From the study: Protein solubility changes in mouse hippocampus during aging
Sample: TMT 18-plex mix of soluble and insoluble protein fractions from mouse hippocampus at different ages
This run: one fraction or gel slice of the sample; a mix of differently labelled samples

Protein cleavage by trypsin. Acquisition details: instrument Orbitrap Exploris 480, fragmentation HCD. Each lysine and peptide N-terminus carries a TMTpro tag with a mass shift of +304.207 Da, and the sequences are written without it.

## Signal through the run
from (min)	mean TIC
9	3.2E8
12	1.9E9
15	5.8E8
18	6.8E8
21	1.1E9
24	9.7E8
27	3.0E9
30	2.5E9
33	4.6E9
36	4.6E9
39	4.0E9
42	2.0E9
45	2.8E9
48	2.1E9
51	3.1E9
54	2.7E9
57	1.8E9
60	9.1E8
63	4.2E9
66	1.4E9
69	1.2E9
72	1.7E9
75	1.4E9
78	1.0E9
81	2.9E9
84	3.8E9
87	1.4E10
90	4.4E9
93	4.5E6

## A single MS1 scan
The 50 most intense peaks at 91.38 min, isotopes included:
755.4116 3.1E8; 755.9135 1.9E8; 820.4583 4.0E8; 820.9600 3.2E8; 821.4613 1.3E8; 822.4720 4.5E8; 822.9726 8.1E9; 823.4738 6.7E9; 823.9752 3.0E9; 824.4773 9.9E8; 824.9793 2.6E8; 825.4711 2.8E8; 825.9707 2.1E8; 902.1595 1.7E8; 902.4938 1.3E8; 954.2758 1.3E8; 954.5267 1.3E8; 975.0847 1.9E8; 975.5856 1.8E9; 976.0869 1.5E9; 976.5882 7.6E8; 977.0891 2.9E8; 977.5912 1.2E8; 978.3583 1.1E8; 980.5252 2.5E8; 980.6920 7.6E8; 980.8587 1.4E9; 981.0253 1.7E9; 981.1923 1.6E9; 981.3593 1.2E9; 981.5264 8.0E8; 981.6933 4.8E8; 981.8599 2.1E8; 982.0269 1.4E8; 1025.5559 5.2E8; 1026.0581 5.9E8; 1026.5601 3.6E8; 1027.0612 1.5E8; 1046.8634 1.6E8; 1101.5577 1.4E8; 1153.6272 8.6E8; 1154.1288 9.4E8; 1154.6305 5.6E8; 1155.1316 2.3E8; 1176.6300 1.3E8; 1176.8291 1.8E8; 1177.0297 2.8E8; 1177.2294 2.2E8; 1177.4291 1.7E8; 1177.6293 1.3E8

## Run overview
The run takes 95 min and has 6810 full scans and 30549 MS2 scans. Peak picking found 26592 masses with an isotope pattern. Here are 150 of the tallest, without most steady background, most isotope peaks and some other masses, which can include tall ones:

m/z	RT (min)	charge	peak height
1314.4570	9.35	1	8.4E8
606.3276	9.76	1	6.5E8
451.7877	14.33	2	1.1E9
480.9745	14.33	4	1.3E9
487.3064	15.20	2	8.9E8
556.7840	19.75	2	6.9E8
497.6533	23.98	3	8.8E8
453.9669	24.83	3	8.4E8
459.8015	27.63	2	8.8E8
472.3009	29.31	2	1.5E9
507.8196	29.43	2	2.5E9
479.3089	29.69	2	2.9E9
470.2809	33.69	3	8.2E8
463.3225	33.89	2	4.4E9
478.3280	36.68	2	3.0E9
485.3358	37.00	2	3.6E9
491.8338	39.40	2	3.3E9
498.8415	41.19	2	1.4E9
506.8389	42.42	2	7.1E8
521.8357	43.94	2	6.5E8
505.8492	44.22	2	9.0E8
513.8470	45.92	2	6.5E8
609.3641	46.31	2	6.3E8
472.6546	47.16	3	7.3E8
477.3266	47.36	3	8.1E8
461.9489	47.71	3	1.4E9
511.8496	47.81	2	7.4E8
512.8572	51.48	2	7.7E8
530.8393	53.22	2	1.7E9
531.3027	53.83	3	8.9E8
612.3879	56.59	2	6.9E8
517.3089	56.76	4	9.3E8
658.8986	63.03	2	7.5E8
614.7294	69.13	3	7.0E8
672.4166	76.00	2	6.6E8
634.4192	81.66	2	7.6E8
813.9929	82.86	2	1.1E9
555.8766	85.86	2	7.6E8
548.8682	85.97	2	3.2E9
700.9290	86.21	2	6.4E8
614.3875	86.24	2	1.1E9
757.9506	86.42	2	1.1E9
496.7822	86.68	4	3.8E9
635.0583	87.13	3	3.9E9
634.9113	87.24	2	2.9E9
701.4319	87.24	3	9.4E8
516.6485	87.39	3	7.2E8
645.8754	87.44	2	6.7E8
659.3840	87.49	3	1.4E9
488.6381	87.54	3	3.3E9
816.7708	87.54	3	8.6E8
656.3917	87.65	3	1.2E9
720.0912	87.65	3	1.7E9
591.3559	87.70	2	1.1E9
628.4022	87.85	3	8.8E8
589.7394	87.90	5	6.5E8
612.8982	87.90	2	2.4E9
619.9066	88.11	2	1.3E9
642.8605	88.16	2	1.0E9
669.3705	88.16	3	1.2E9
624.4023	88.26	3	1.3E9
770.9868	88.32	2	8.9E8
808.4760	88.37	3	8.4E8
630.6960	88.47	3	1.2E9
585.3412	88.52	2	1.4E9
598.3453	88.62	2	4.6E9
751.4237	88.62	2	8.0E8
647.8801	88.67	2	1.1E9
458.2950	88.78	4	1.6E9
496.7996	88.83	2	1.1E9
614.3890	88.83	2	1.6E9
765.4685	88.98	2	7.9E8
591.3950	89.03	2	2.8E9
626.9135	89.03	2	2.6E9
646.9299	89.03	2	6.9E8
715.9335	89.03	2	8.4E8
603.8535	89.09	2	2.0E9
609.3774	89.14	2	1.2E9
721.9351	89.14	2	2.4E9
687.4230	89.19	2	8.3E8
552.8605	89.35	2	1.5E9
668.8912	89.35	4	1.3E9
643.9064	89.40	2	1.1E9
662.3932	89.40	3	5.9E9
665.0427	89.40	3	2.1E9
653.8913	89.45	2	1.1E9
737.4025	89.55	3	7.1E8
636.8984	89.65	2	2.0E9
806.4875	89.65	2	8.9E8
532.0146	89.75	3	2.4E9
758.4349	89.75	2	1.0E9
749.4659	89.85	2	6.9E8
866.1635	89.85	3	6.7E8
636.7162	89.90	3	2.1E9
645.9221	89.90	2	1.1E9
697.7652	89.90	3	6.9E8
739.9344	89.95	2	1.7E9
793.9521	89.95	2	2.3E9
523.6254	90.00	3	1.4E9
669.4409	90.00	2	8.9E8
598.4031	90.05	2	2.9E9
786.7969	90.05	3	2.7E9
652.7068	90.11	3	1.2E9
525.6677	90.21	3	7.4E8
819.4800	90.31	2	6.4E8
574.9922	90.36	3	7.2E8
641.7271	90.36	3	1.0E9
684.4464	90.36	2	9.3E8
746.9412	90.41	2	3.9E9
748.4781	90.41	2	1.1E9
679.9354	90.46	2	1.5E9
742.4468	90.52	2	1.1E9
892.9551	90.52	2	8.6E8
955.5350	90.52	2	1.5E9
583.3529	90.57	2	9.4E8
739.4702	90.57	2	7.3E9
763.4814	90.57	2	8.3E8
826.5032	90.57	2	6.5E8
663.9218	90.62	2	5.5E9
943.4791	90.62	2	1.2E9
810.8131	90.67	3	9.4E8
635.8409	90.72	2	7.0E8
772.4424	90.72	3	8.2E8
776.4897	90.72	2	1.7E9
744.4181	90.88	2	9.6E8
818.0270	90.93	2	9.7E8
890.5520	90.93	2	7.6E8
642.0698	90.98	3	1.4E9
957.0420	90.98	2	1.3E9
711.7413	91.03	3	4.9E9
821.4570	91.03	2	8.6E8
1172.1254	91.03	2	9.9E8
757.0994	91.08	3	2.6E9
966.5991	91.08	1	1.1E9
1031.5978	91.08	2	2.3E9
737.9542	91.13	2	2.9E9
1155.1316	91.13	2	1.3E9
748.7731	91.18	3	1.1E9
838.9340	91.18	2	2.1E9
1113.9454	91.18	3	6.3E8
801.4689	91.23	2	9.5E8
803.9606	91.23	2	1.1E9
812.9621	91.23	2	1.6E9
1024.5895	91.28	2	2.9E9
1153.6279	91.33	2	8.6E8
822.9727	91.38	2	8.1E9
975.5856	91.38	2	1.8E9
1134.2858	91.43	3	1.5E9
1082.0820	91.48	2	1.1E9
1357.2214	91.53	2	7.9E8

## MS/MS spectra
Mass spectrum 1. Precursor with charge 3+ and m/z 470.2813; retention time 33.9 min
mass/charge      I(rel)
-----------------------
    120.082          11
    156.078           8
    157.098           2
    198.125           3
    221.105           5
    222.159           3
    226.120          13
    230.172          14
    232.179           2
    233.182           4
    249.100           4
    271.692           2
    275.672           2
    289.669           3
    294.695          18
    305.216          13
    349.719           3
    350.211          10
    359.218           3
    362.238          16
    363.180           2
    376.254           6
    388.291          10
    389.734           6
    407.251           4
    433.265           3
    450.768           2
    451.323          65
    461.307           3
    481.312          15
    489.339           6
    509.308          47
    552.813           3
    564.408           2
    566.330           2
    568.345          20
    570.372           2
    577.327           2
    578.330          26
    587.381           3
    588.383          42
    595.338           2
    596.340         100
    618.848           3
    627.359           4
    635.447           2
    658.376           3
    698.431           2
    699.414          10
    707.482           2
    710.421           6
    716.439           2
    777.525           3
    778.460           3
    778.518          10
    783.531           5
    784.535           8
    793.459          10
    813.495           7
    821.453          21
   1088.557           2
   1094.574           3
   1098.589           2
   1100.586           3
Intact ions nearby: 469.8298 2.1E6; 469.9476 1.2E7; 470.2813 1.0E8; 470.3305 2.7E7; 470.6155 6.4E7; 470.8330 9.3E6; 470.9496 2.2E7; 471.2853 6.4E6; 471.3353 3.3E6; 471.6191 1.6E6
Likeliest peptide: GFSPQHK
Reliability: near certain
Close rivals: none
Source protein: Protein phosphatase 3 catalytic subunit alpha (Ppp3ca, P63328)
Peak annotations: immonium F at 120.082, internal-PQ-CO at 198.125, internal-PQ at 226.120, y2(2+) at 294.695, whole tag at 305.216, y3-NH3(2+) at 350.211, b1 at 362.238, internal-PQH at 363.180, y4(2+) at 407.251, y5(2+) at 450.768, y1 at 451.323, a2 at 481.312, b2 at 509.308, a3 at 568.345, y2-H2O at 570.372, b3-H2O at 578.330, y2 at 588.383, b3 at 596.340, y3-H2O at 698.431, y3-NH3 at 699.414, y3 at 716.439, a5 at 793.459, y4 at 813.495, b5 at 821.453

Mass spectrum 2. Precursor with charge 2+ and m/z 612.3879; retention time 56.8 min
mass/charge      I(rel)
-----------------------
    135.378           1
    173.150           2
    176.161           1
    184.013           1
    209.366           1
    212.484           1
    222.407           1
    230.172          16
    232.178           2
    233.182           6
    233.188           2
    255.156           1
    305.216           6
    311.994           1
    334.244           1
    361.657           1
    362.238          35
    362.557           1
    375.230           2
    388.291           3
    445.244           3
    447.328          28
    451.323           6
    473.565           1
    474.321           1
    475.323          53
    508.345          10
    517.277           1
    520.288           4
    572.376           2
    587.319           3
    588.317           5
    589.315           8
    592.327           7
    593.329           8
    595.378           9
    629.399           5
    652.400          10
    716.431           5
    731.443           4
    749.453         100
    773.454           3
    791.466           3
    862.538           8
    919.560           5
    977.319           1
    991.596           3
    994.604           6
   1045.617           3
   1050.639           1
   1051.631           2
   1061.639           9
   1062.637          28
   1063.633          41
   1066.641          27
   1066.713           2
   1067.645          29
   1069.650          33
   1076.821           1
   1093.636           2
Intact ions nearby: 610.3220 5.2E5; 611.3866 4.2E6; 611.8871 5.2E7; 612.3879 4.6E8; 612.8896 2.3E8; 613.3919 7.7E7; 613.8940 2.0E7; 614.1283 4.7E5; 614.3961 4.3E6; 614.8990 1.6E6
Likeliest peptide: GLPGSGK
Reliability: near certain
Close rivals: none
Source protein: Heterogeneous nuclear ribonucleoprotein U-like protein 2 (Hnrnpul2, Q00PI9) (or a close relative)
Peak annotations: whole tag at 305.216, a1 at 334.244, b1 at 362.238, y5(2+) at 375.230, a2 at 447.328, y1 at 451.323, b2 at 475.323, y2 at 508.345, b3 at 572.376, y3 at 595.378, b4 at 629.399, y4 at 652.400, b5 at 716.431, y5-H2O at 731.443, y5 at 749.453, b6 at 773.454, y6 at 862.538

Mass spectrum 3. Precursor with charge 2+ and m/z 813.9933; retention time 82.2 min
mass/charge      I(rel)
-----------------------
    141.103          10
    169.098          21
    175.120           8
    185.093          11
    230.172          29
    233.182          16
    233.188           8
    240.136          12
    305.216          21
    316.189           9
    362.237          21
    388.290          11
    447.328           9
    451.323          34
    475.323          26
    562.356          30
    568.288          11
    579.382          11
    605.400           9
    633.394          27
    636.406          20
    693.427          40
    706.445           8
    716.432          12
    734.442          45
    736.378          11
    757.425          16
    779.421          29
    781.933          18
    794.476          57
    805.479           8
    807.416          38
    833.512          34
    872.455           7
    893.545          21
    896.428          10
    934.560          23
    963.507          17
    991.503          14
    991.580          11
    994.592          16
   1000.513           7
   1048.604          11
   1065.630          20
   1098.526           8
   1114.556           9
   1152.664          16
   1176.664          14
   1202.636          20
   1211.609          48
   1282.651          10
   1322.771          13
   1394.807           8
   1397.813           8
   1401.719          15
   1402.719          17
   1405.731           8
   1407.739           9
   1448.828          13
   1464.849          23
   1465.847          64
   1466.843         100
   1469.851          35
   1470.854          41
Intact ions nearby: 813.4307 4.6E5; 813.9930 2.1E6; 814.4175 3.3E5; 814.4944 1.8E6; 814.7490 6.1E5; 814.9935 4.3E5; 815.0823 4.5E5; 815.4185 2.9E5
Likeliest peptide: GLSATVTGGQK
Reliability: near certain
Close rivals: none
Source protein: Myelin proteolipid protein (Plp1, P60202)
Peak annotations: whole tag at 305.216, b1 at 362.237, a2 at 447.328, y1 at 451.323, b2 at 475.323, b3 at 562.356, y2 at 579.382, a4 at 605.400, b4 at 633.394, y3 at 636.406, y4 at 693.427, a5 at 706.445, b5-H2O at 716.432, b5 at 734.442, y5 at 794.476, prec-NH3(2+) at 805.479, b6 at 833.512, y6 at 893.545, b7 at 934.560, b8 at 991.580, y7 at 994.592, b9 at 1048.604, y8 at 1065.630, y9 at 1152.664, b10 at 1176.664

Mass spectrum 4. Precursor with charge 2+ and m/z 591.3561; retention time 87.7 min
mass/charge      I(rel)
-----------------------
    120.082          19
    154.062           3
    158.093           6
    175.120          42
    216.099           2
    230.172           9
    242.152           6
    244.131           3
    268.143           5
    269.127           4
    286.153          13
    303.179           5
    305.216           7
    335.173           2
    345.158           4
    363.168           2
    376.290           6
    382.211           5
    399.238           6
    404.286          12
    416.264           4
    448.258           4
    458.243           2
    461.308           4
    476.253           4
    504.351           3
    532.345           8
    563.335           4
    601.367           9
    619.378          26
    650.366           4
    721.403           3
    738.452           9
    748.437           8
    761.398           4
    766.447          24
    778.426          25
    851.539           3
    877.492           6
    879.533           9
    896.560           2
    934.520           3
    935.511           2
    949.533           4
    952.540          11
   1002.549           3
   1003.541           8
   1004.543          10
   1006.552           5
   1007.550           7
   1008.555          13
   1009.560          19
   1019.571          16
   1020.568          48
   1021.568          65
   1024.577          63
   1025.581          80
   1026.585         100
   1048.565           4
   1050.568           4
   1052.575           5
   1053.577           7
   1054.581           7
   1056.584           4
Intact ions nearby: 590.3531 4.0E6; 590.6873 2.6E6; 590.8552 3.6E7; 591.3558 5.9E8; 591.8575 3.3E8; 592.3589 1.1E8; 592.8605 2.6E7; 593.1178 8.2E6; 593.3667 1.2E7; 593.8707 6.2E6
Likeliest peptide: VGASFLQR
Reliability: near certain
Close rivals: none
Source protein: Aspartate aminotransferase, mitochondrial (Got2, P05202)
Peak annotations: immonium F at 120.082, y1-NH3 at 158.093, y1 at 175.120, internal-GAS at 216.099, y2-NH3 at 286.153, y2 at 303.179, whole tag at 305.216, internal-GASF at 363.168, a1 at 376.290, y3-NH3 at 399.238, b1 at 404.286, y3 at 416.264, b2 at 461.308, internal-SFLQ at 476.253, a3 at 504.351, b3 at 532.345, y4 at 563.335, b4-H2O at 601.367, b4 at 619.378, y5 at 650.366, y6 at 721.403, a5 at 738.452, b5-H2O at 748.437, y7-NH3 at 761.398, b5 at 766.447, y7 at 778.426, a6 at 851.539, b6 at 879.533

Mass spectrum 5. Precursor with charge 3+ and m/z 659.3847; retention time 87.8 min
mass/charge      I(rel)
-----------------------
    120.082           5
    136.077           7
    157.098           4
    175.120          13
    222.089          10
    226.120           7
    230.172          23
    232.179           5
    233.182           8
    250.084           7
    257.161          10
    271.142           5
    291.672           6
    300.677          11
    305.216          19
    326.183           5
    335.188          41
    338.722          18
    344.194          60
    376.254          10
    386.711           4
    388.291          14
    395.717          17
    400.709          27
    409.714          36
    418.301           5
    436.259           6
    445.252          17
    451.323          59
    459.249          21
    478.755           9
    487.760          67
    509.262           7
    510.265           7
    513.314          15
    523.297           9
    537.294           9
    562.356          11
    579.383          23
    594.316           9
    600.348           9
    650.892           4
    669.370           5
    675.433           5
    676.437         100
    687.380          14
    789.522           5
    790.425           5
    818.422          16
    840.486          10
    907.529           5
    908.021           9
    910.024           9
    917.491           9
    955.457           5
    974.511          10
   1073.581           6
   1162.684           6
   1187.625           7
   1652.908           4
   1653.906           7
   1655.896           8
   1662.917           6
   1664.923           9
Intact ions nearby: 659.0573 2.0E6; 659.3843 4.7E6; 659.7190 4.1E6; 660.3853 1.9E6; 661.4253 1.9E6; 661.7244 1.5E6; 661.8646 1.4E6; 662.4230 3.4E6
Likeliest peptide: AHSSMVGVNLPQK
Reliability: near certain
Close rivals: none
Source protein: Phosphoglycerate kinase 1 (Pgk1, P09411)
Peak annotations: internal-VG at 157.098, internal-PQ at 226.120, b2(2+) at 257.161, internal-GVN at 271.142, b3-H2O(2+) at 291.672, b3(2+) at 300.677, whole tag at 305.216, b4-H2O(2+) at 335.188, y3(2+) at 338.722, b4(2+) at 344.194, b1 at 376.254, b5-H2O(2+) at 400.709, b5(2+) at 409.714, y1 at 451.323, b6(2+) at 459.249, b7-H2O(2+) at 478.755, b7(2+) at 487.760, b2 at 513.314, b8(2+) at 537.294, y2-NH3 at 562.356, y2 at 579.383, b9(2+) at 594.316, b3 at 600.348, b4-H2O at 669.370, y3 at 676.437, b4 at 687.380, y4 at 789.522, a5 at 790.425, b5 at 818.422, b6 at 917.491, b7 at 974.511, b8 at 1073.581, b9 at 1187.625

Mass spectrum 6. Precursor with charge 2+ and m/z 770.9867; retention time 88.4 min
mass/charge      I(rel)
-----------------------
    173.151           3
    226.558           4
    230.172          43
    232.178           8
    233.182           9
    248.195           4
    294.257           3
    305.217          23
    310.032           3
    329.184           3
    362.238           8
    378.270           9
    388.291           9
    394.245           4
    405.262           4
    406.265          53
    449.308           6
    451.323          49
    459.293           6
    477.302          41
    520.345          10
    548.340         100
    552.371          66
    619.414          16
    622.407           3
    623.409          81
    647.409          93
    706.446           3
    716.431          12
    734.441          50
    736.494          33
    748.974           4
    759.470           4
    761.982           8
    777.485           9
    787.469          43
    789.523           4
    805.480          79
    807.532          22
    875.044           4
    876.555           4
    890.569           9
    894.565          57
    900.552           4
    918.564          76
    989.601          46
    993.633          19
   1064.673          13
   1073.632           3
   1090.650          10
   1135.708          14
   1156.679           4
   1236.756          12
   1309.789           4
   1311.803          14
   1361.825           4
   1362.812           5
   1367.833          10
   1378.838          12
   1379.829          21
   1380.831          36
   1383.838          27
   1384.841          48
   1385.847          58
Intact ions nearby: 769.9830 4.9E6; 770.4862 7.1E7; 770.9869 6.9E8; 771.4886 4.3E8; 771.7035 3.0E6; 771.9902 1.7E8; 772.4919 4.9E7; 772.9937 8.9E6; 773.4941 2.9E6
Likeliest peptide: TAAVSAIATK
Reliability: near certain
Close rivals: none
Source protein: Ketimine reductase mu-crystallin (Crym, O54983)
Peak annotations: whole tag at 305.217, internal-AAVS at 329.184, a1 at 378.270, b1 at 406.265, a2 at 449.308, y1 at 451.323, b2-H2O at 459.293, b2 at 477.302, a3 at 520.345, b3 at 548.340, y2 at 552.371, a4 at 619.414, y3 at 623.409, b4 at 647.409, a5 at 706.446, b5-H2O at 716.431, b5 at 734.441, y4 at 736.494, prec-H2O(2+) at 761.982, a6 at 777.485, b6-H2O at 787.469, y5-H2O at 789.523, b6 at 805.480, y5 at 807.532, y6-H2O at 876.555, a7 at 890.569, y6 at 894.565, b7-H2O at 900.552, b7 at 918.564, b8 at 989.601, y7 at 993.633, y8 at 1064.673, b9 at 1090.650, y9 at 1135.708

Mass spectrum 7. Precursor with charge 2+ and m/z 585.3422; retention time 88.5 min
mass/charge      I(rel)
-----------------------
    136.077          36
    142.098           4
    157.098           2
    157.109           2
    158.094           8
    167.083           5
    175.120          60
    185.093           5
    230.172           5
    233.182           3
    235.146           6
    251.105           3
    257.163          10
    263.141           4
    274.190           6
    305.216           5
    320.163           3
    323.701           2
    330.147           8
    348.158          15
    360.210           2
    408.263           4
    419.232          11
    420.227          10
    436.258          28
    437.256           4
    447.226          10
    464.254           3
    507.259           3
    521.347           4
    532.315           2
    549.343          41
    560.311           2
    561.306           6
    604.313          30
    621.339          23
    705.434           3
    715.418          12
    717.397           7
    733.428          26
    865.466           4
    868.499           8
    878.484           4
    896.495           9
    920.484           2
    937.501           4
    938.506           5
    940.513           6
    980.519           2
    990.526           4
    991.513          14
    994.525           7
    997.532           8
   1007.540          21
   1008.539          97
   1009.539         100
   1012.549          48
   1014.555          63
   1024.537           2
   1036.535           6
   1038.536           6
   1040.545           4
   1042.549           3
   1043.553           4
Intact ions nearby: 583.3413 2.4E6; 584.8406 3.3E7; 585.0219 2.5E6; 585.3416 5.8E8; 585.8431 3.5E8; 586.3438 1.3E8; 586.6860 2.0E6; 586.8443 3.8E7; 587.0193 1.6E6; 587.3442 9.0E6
Likeliest peptide: MLPSYVR
Reliability: near certain
Close rivals: none
Source protein: Hexokinase-1 (Hk1, P17710)
Peak annotations: immonium Y at 136.077, y1-H2O at 157.109, y1-NH3 at 158.094, y1 at 175.120, y2-NH3 at 257.163, y2 at 274.190, whole tag at 305.216, internal-PSY-H2O at 330.147, internal-PSY at 348.158, a1 at 408.263, y3-NH3 at 420.227, b1 at 436.258, y3 at 437.256, internal-PSYV at 447.226, y4-NH3 at 507.259, a2 at 521.347, b2 at 549.343, y5-NH3 at 604.313, y5 at 621.339, a4 at 705.434, b4-H2O at 715.418, y6-NH3 at 717.397, b4 at 733.428, a5 at 868.499, b5-H2O at 878.484, b5 at 896.495

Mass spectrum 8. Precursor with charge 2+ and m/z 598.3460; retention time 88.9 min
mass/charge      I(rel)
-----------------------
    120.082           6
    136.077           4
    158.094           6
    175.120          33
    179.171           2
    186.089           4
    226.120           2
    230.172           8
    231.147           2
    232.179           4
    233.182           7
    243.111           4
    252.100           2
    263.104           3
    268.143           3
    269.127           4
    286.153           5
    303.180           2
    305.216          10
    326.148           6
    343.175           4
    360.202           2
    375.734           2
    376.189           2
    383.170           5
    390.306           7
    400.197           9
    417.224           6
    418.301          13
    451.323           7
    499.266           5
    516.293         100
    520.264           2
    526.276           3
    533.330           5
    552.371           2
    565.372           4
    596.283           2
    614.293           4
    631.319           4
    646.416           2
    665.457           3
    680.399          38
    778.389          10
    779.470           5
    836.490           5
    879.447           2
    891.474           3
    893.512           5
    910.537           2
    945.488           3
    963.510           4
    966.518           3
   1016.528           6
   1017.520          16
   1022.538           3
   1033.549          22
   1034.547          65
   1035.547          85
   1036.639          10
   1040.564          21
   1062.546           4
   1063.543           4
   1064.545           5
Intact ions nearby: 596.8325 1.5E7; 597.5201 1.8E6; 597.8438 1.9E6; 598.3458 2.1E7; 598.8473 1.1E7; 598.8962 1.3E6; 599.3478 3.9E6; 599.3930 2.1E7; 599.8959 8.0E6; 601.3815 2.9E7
Likeliest peptide: LFDVGGQR
Reliability: near certain
Close rivals: none
Source protein: Guanine nucleotide-binding protein G(o) subunit alpha (Gnao1, P18872)
Peak annotations: immonium F at 120.082, y1-NH3 at 158.094, y1 at 175.120, internal-GQ at 186.089, internal-GGQ at 243.111, internal-FD at 263.104, y2-NH3 at 286.153, y2 at 303.180, whole tag at 305.216, y3-NH3 at 343.175, y3 at 360.202, a1 at 390.306, y4-NH3 at 400.197, y4 at 417.224, b1 at 418.301, y5-NH3 at 499.266, y5 at 516.293, b2 at 565.372, y6-NH3 at 614.293, y6 at 631.319, b3 at 680.399, y7 at 778.389, b4 at 779.470, b5 at 836.490, b6 at 893.512

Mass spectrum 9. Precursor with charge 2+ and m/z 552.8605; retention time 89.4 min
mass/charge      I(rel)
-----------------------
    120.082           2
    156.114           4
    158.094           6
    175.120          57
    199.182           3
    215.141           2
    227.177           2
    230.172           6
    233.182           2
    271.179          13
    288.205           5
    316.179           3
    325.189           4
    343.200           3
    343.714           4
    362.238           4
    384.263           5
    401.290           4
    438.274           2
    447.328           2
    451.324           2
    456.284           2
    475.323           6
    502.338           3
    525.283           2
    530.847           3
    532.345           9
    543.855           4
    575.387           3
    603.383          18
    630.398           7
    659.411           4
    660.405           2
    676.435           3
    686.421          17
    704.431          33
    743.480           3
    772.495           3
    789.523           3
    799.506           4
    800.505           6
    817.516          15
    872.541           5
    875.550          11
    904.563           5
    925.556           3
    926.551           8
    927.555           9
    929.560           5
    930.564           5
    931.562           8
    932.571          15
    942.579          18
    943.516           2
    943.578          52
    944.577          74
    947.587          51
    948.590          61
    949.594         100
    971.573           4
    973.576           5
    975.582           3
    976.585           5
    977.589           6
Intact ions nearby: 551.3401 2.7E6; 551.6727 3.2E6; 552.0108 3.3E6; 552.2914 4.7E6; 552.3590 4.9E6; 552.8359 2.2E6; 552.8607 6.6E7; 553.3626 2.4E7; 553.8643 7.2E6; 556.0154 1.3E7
Likeliest peptide: GLGATLLR
Reliability: near certain
Close rivals: none
Source protein: Mitochondrial glutamate carrier 1 (Slc25a22, Q9D6M3) (or a close relative)
Peak annotations: y1-NH3 at 158.094, y1 at 175.120, y2-NH3 at 271.179, y2 at 288.205, internal-LGAT at 343.200, b1 at 362.238, y3-NH3 at 384.263, y3 at 401.290, a2 at 447.328, b2 at 475.323, y4 at 502.338, b3 at 532.345, prec-H2O(2+) at 543.855, a4 at 575.387, b4 at 603.383, y6 at 630.398, a5 at 676.435, b5-H2O at 686.421, b5 at 704.431, y7 at 743.480, a6 at 789.523, b6-H2O at 799.506, b6 at 817.516

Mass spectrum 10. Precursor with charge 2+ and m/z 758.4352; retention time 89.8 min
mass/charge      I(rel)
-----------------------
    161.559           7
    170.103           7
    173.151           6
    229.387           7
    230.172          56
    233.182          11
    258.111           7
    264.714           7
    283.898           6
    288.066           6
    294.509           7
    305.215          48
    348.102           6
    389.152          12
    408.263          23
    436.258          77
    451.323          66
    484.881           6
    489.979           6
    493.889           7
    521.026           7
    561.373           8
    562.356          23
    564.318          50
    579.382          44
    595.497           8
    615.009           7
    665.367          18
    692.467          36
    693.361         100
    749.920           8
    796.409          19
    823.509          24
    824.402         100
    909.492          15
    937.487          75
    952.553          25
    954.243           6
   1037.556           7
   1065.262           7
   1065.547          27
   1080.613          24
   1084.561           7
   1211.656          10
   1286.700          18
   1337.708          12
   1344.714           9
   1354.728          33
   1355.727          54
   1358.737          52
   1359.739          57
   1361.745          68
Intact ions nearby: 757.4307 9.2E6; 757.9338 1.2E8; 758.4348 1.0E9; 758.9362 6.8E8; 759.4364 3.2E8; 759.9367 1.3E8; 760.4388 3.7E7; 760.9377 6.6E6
Likeliest peptide: MQEMLQK
Reliability: near certain
Close rivals: none
Source protein: Septin-5 (Septin5, Q9Z2Q6)
Peak annotations: internal-QE at 258.111, whole tag at 305.215, internal-QEM at 389.152, a1 at 408.263, b1 at 436.258, y1 at 451.323, y2-H2O at 561.373, y2-NH3 at 562.356, b2 at 564.318, y2 at 579.382, a3 at 665.367, y3 at 692.467, b3 at 693.361, prec-NH3(2+) at 749.920, a4 at 796.409, y4 at 823.509, b4 at 824.402, a5 at 909.492, b5 at 937.487, y5 at 952.553, a6 at 1037.556, b6 at 1065.547, y6 at 1080.613

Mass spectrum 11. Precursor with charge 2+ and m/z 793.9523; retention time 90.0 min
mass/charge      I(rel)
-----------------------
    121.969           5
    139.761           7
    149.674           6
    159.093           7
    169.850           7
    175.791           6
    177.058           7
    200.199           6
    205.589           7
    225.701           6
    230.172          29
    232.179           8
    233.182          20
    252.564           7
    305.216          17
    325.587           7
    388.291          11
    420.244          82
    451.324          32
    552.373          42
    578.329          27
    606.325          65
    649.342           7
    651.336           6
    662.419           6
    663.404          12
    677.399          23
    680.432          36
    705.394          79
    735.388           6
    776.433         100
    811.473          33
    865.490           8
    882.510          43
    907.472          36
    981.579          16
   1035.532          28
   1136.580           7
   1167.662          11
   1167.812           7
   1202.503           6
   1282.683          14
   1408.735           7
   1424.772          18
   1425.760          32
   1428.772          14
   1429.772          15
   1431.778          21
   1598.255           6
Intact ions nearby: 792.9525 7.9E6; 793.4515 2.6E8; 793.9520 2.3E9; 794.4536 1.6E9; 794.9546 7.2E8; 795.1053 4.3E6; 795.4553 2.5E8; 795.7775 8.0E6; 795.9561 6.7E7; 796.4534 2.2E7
Likeliest peptide: DWVAMQTK
Reliability: near certain
Close rivals: none
Source protein: Cytochrome c oxidase subunit 4 isoform 1, mitochondrial (Cox4i1, P19783)
Peak annotations: immonium W at 159.093, whole tag at 305.216, b1 at 420.244, y1 at 451.324, y2 at 552.373, a2 at 578.329, b2 at 606.325, y3-H2O at 662.419, y3-NH3 at 663.404, a3 at 677.399, y3 at 680.432, b3 at 705.394, b4 at 776.433, y4 at 811.473, y5-NH3 at 865.490, y5 at 882.510, b5 at 907.472, y6 at 981.579, b6 at 1035.532, b7 at 1136.580, y7 at 1167.662

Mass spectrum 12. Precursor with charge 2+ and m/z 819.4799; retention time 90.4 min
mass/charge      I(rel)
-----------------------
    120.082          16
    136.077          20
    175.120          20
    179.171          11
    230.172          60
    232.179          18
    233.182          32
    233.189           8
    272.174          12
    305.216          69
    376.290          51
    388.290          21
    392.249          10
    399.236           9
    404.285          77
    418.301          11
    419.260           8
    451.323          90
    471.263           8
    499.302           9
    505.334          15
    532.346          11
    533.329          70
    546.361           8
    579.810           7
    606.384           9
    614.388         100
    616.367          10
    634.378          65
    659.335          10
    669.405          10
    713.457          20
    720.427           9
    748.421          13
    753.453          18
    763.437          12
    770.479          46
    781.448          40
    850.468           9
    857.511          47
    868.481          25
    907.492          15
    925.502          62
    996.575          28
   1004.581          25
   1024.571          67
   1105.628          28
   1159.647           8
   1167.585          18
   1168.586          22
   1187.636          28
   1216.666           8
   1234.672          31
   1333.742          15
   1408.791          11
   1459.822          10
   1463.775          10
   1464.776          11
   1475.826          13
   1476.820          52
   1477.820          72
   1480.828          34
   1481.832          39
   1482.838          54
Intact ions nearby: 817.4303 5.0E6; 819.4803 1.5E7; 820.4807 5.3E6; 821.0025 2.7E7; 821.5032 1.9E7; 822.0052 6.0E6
Likeliest peptide: VETFSGVYK
Reliability: near certain
Close rivals: none
Source protein: Small ribosomal subunit protein eS7 (Rps7, P62082)
Peak annotations: immonium F at 120.082, immonium Y at 136.077, whole tag at 305.216, a1 at 376.290, b1 at 404.285, y1 at 451.323, a2 at 505.334, b2 at 533.329, a3 at 606.384, y2 at 614.388, b3-H2O at 616.367, b3 at 634.378, y3 at 713.457, y4-NH3 at 753.453, b4-H2O at 763.437, y4 at 770.479, b4 at 781.448, b5-H2O at 850.468, y5 at 857.511, b5 at 868.481, b6-H2O at 907.492, b6 at 925.502, a7 at 996.575, y6 at 1004.581, b7 at 1024.571, y7 at 1105.628, a8 at 1159.647, b8 at 1187.636, y8-H2O at 1216.666, y8 at 1234.672

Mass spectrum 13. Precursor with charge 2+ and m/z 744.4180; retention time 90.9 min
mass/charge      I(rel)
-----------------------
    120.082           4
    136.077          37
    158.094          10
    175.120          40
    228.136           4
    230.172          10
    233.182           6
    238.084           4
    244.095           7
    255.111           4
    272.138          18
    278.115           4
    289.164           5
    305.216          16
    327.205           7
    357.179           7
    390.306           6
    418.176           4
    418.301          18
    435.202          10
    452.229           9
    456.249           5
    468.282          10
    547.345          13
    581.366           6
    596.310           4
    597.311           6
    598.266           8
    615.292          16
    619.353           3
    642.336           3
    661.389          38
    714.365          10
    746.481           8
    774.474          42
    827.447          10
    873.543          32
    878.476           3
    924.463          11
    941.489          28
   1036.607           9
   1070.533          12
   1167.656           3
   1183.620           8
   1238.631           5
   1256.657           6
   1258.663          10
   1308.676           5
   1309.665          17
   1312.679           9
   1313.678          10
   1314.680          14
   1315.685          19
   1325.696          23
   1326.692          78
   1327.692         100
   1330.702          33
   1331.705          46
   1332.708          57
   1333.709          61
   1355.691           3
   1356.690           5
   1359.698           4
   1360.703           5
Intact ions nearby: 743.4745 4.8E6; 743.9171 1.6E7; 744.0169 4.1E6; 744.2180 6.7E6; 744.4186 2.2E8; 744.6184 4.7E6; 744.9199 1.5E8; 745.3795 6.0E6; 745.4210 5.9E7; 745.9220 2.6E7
Likeliest peptide: LENLVYYNR
Reliability: near certain
Close rivals: none
Source protein: CaM kinase-like vesicle-associated protein (Camkv, Q3UHL1)
Peak annotations: immonium Y at 136.077, y1-NH3 at 158.094, y1 at 175.120, y2-NH3 at 272.138, y2 at 289.164, whole tag at 305.216, internal-NLV at 327.205, internal-ENL at 357.179, a1 at 390.306, b1 at 418.301, y3-NH3 at 435.202, y3 at 452.229, internal-ENLV at 456.249, b2 at 547.345, y4-NH3 at 598.266, y4 at 615.292, b3 at 661.389, y5 at 714.365, a4 at 746.481, b4 at 774.474, y6 at 827.447, b5 at 873.543, y7-NH3 at 924.463, y7 at 941.489, b6 at 1036.607, y8 at 1070.533

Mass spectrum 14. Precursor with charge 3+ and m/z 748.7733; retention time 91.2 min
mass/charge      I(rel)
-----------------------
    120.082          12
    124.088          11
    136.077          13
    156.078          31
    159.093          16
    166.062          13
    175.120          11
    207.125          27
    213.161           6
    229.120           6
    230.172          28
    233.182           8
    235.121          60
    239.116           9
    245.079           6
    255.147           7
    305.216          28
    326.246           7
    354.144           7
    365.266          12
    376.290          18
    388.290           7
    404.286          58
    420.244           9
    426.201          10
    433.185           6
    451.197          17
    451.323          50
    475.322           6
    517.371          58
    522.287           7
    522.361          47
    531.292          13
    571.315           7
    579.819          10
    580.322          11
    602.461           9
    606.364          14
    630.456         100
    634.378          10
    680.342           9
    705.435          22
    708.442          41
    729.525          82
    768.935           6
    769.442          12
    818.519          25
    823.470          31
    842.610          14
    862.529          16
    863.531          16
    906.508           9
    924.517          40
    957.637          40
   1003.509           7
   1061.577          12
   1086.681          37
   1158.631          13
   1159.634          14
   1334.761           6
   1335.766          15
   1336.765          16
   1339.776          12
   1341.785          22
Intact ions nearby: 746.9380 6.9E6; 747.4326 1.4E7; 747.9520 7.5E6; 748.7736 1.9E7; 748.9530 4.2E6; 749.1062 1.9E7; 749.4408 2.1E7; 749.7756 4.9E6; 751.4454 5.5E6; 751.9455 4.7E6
Likeliest peptide: VLLVIDEPHTDWAK
Reliability: near certain
Close rivals: none
Source protein: Synapsin-1 (Syn1, O88935)
Peak annotations: immonium W at 159.093, internal-PH-CO at 207.125, internal-LV at 213.161, internal-ID at 229.120, internal-PH at 235.121, internal-HT at 239.116, internal-DE at 245.079, whole tag at 305.216, internal-LLV at 326.246, internal-HTD at 354.144, a1 at 376.290, b1 at 404.286, internal-PHTD at 451.197, y1 at 451.323, b2 at 517.371, y6-H2O(2+) at 522.287, y2 at 522.361, y6(2+) at 531.292, y7(2+) at 579.819, y7(2+) M+1 at 580.322, a3 at 602.461, b3 at 630.456, y3 at 708.442, b4 at 729.525, b11(2+) at 768.935, y4 at 823.470, b5 at 842.610, y5-H2O at 906.508, y5 at 924.517, b6 at 957.637, y6 at 1061.577, b7 at 1086.681, y7 at 1158.631, y7 M+1 at 1159.634

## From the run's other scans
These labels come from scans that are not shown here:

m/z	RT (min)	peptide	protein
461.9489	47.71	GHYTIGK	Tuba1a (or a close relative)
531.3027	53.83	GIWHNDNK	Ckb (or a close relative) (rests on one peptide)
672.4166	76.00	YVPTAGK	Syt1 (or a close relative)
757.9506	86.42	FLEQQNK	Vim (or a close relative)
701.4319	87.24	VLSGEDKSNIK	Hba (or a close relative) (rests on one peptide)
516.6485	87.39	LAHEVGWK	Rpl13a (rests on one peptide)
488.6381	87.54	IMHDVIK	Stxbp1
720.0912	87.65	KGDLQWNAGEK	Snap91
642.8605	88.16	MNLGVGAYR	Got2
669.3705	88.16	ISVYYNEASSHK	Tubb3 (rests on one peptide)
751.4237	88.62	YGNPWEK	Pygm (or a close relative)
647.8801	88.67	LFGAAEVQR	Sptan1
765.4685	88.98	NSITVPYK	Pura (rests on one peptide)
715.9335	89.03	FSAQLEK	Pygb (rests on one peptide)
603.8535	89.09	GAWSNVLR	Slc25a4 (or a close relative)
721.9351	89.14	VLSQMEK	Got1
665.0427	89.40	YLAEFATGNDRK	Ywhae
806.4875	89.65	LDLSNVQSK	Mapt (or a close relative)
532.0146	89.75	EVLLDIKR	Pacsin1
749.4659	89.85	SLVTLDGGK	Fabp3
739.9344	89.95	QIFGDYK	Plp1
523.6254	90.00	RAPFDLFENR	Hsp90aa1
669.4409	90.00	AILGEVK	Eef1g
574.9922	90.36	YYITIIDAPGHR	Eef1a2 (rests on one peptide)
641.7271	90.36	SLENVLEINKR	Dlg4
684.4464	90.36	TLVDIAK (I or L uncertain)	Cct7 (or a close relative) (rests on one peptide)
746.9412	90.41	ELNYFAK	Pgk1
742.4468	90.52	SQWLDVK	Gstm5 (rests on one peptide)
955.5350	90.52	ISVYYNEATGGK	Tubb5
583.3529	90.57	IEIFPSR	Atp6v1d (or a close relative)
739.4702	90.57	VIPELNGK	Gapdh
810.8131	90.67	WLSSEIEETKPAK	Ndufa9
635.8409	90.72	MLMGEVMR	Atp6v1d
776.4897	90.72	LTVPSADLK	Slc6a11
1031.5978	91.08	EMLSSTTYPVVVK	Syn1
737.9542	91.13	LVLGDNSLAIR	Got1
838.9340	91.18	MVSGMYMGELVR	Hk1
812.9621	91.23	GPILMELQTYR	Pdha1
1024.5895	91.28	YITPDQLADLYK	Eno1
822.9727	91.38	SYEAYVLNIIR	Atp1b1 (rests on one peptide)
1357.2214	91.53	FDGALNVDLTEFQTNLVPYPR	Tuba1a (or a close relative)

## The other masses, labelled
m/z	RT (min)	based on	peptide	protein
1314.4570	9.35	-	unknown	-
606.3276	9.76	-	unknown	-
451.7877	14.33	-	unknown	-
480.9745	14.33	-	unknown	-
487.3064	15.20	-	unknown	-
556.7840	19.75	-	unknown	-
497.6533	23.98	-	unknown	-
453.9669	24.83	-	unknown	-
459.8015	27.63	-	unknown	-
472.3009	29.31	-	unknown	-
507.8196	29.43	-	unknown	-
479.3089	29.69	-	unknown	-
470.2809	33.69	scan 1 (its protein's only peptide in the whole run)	GFSPQHK	Ppp3ca (rests on one peptide)
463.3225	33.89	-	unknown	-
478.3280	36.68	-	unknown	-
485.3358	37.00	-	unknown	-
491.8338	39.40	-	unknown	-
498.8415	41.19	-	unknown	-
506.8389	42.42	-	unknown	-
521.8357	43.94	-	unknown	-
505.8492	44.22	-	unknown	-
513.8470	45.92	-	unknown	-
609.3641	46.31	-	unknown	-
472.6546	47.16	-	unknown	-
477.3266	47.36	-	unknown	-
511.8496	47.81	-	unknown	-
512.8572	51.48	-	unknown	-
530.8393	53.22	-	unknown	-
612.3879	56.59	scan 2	GLPGSGK	Hnrnpul2 (or a close relative)
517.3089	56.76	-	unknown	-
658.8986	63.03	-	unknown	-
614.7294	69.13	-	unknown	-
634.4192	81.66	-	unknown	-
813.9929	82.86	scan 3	GLSATVTGGQK	Plp1
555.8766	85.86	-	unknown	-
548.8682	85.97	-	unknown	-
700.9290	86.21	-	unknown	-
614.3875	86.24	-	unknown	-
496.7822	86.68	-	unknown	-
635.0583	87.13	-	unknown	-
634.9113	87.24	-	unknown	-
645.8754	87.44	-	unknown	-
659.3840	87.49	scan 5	AHSSMVGVNLPQK	Pgk1
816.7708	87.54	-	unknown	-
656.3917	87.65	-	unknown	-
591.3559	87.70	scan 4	VGASFLQR	Got2
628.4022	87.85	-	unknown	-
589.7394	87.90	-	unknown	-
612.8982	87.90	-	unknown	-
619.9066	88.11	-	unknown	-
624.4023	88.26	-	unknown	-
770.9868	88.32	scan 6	TAAVSAIATK	Crym
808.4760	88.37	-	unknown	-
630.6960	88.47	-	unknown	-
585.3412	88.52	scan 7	MLPSYVR	Hk1
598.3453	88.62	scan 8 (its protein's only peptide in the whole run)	LFDVGGQR	Gnao1 (rests on one peptide)
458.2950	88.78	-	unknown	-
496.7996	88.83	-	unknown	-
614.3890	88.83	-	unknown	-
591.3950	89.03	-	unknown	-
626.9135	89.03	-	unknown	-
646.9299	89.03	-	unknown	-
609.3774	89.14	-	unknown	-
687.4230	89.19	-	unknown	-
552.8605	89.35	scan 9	GLGATLLR	Slc25a22 (or a close relative)
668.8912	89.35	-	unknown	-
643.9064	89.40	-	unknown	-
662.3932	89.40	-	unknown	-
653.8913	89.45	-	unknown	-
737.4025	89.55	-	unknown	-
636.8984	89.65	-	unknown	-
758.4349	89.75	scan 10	MQEMLQK	Septin5
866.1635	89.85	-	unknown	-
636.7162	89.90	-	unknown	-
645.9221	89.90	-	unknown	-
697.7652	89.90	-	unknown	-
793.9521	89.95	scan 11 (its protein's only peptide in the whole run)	DWVAMQTK	Cox4i1 (rests on one peptide)
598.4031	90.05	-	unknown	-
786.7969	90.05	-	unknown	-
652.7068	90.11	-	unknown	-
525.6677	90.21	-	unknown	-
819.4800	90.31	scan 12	VETFSGVYK	Rps7
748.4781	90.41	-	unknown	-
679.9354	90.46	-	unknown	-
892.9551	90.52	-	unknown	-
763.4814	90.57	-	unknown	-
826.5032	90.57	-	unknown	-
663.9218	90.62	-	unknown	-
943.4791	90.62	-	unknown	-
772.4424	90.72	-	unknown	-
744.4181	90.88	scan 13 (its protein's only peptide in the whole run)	LENLVYYNR	Camkv (rests on one peptide)
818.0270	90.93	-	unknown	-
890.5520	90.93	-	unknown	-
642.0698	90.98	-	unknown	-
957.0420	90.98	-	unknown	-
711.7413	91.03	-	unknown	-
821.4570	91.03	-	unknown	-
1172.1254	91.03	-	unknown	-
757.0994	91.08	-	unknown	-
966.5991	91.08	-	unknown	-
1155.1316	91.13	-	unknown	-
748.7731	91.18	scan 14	VLLVIDEPHTDWAK	Syn1
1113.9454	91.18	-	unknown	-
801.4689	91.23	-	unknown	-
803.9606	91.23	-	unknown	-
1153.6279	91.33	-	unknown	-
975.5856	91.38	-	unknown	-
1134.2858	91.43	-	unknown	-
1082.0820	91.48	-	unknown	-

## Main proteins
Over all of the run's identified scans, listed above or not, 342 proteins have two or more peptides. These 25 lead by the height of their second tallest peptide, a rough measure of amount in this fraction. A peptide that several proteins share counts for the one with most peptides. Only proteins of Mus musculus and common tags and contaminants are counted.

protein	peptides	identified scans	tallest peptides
Aspartate aminotransferase, cytoplasmic (Got1, P05201)	5	18	2.9E9 2.4E9 1.1E8
Phosphoglycerate kinase 1 (Pgk1, P09411)	3	16	3.9E9 1.4E9 5.4E7
Hexokinase-1 (Hk1, P17710)	3	11	2.1E9 1.4E9 1.3E8
Myelin proteolipid protein (Plp1, P60202)	2	16	1.7E9 1.1E9
Synapsin-1 (Syn1, O88935)	3	12	2.3E9 1.1E9 2.8E8
Aspartate aminotransferase, mitochondrial (Got2, P05202)	4	12	1.1E9 1.0E9 2.0E7
Tubulin beta-5 chain (Tubb5, P99024)	2	2	1.5E9 8.0E8
Tubulin alpha-1A chain (Tuba1a, P68369) (or a close relative)	2	29	1.4E9 7.9E8
V-type proton ATPase subunit D (Atp6v1d, P57746)	4	16	9.4E8 7.0E8 5.1E7
Elongation factor 1-alpha 1 (Eef1a1, P10126) (or a close relative)	3	16	5.4E9 6.3E8 3.8E8
V-type proton ATPase catalytic subunit A (Atp6v1a, P50516)	2	19	6.1E8 5.5E8
Creatine kinase U-type, mitochondrial (Ckmt1, P30275)	3	10	1.1E9 4.7E8 2.9E8
Mitochondrial glutamate carrier 1 (Slc25a22, Q9D6M3)	2	3	1.5E9 4.6E8
Actin, cytoplasmic 2 (Actg1, P63260) (or a close relative)	3	334	2.0E9 4.1E8 2.7E6
Cytochrome c oxidase subunit 6B1 (Cox6b1, P56391)	2	13	7.9E8 3.9E8
Septin-5 (Septin5, Q9Z2Q6)	3	11	1.0E9 3.4E8 4.8E7
Neurofilament medium polypeptide (Nefm, P08553)	9	45	3.3E8 3.2E8 9.9E7
NADH dehydrogenase [ubiquinone] 1 alpha subcomplex subunit 9, mitochondrial (Ndufa9, Q9DC69)	3	5	9.4E8 3.0E8 1.1E8
Spectrin beta chain, non-erythrocytic 1 (Sptbn1, Q62261)	11	27	5.7E8 2.6E8 2.1E8
Contactin-1 (Cntn1, P12960)	3	24	2.4E8 2.3E8 5.2E6
Plectin (Plec, Q9QXS1)	11	19	5.3E8 2.2E8 1.2E8
Myosin-10 (Myh10, Q61879)	6	15	3.7E8 2.0E8 1.3E8
Heat shock protein HSP 90-alpha (Hsp90aa1, P07901)	4	9	1.4E9 2.0E8 3.0E7
Phosphatidylinositol 5-phosphate 4-kinase type-2 beta (Pip4k2b, Q80XI4)	3	5	3.6E8 2.0E8 5.6E6
ADP/ATP translocase 1 (Slc25a4, P48962)	3	3	2.0E9 2.0E8 3.0E6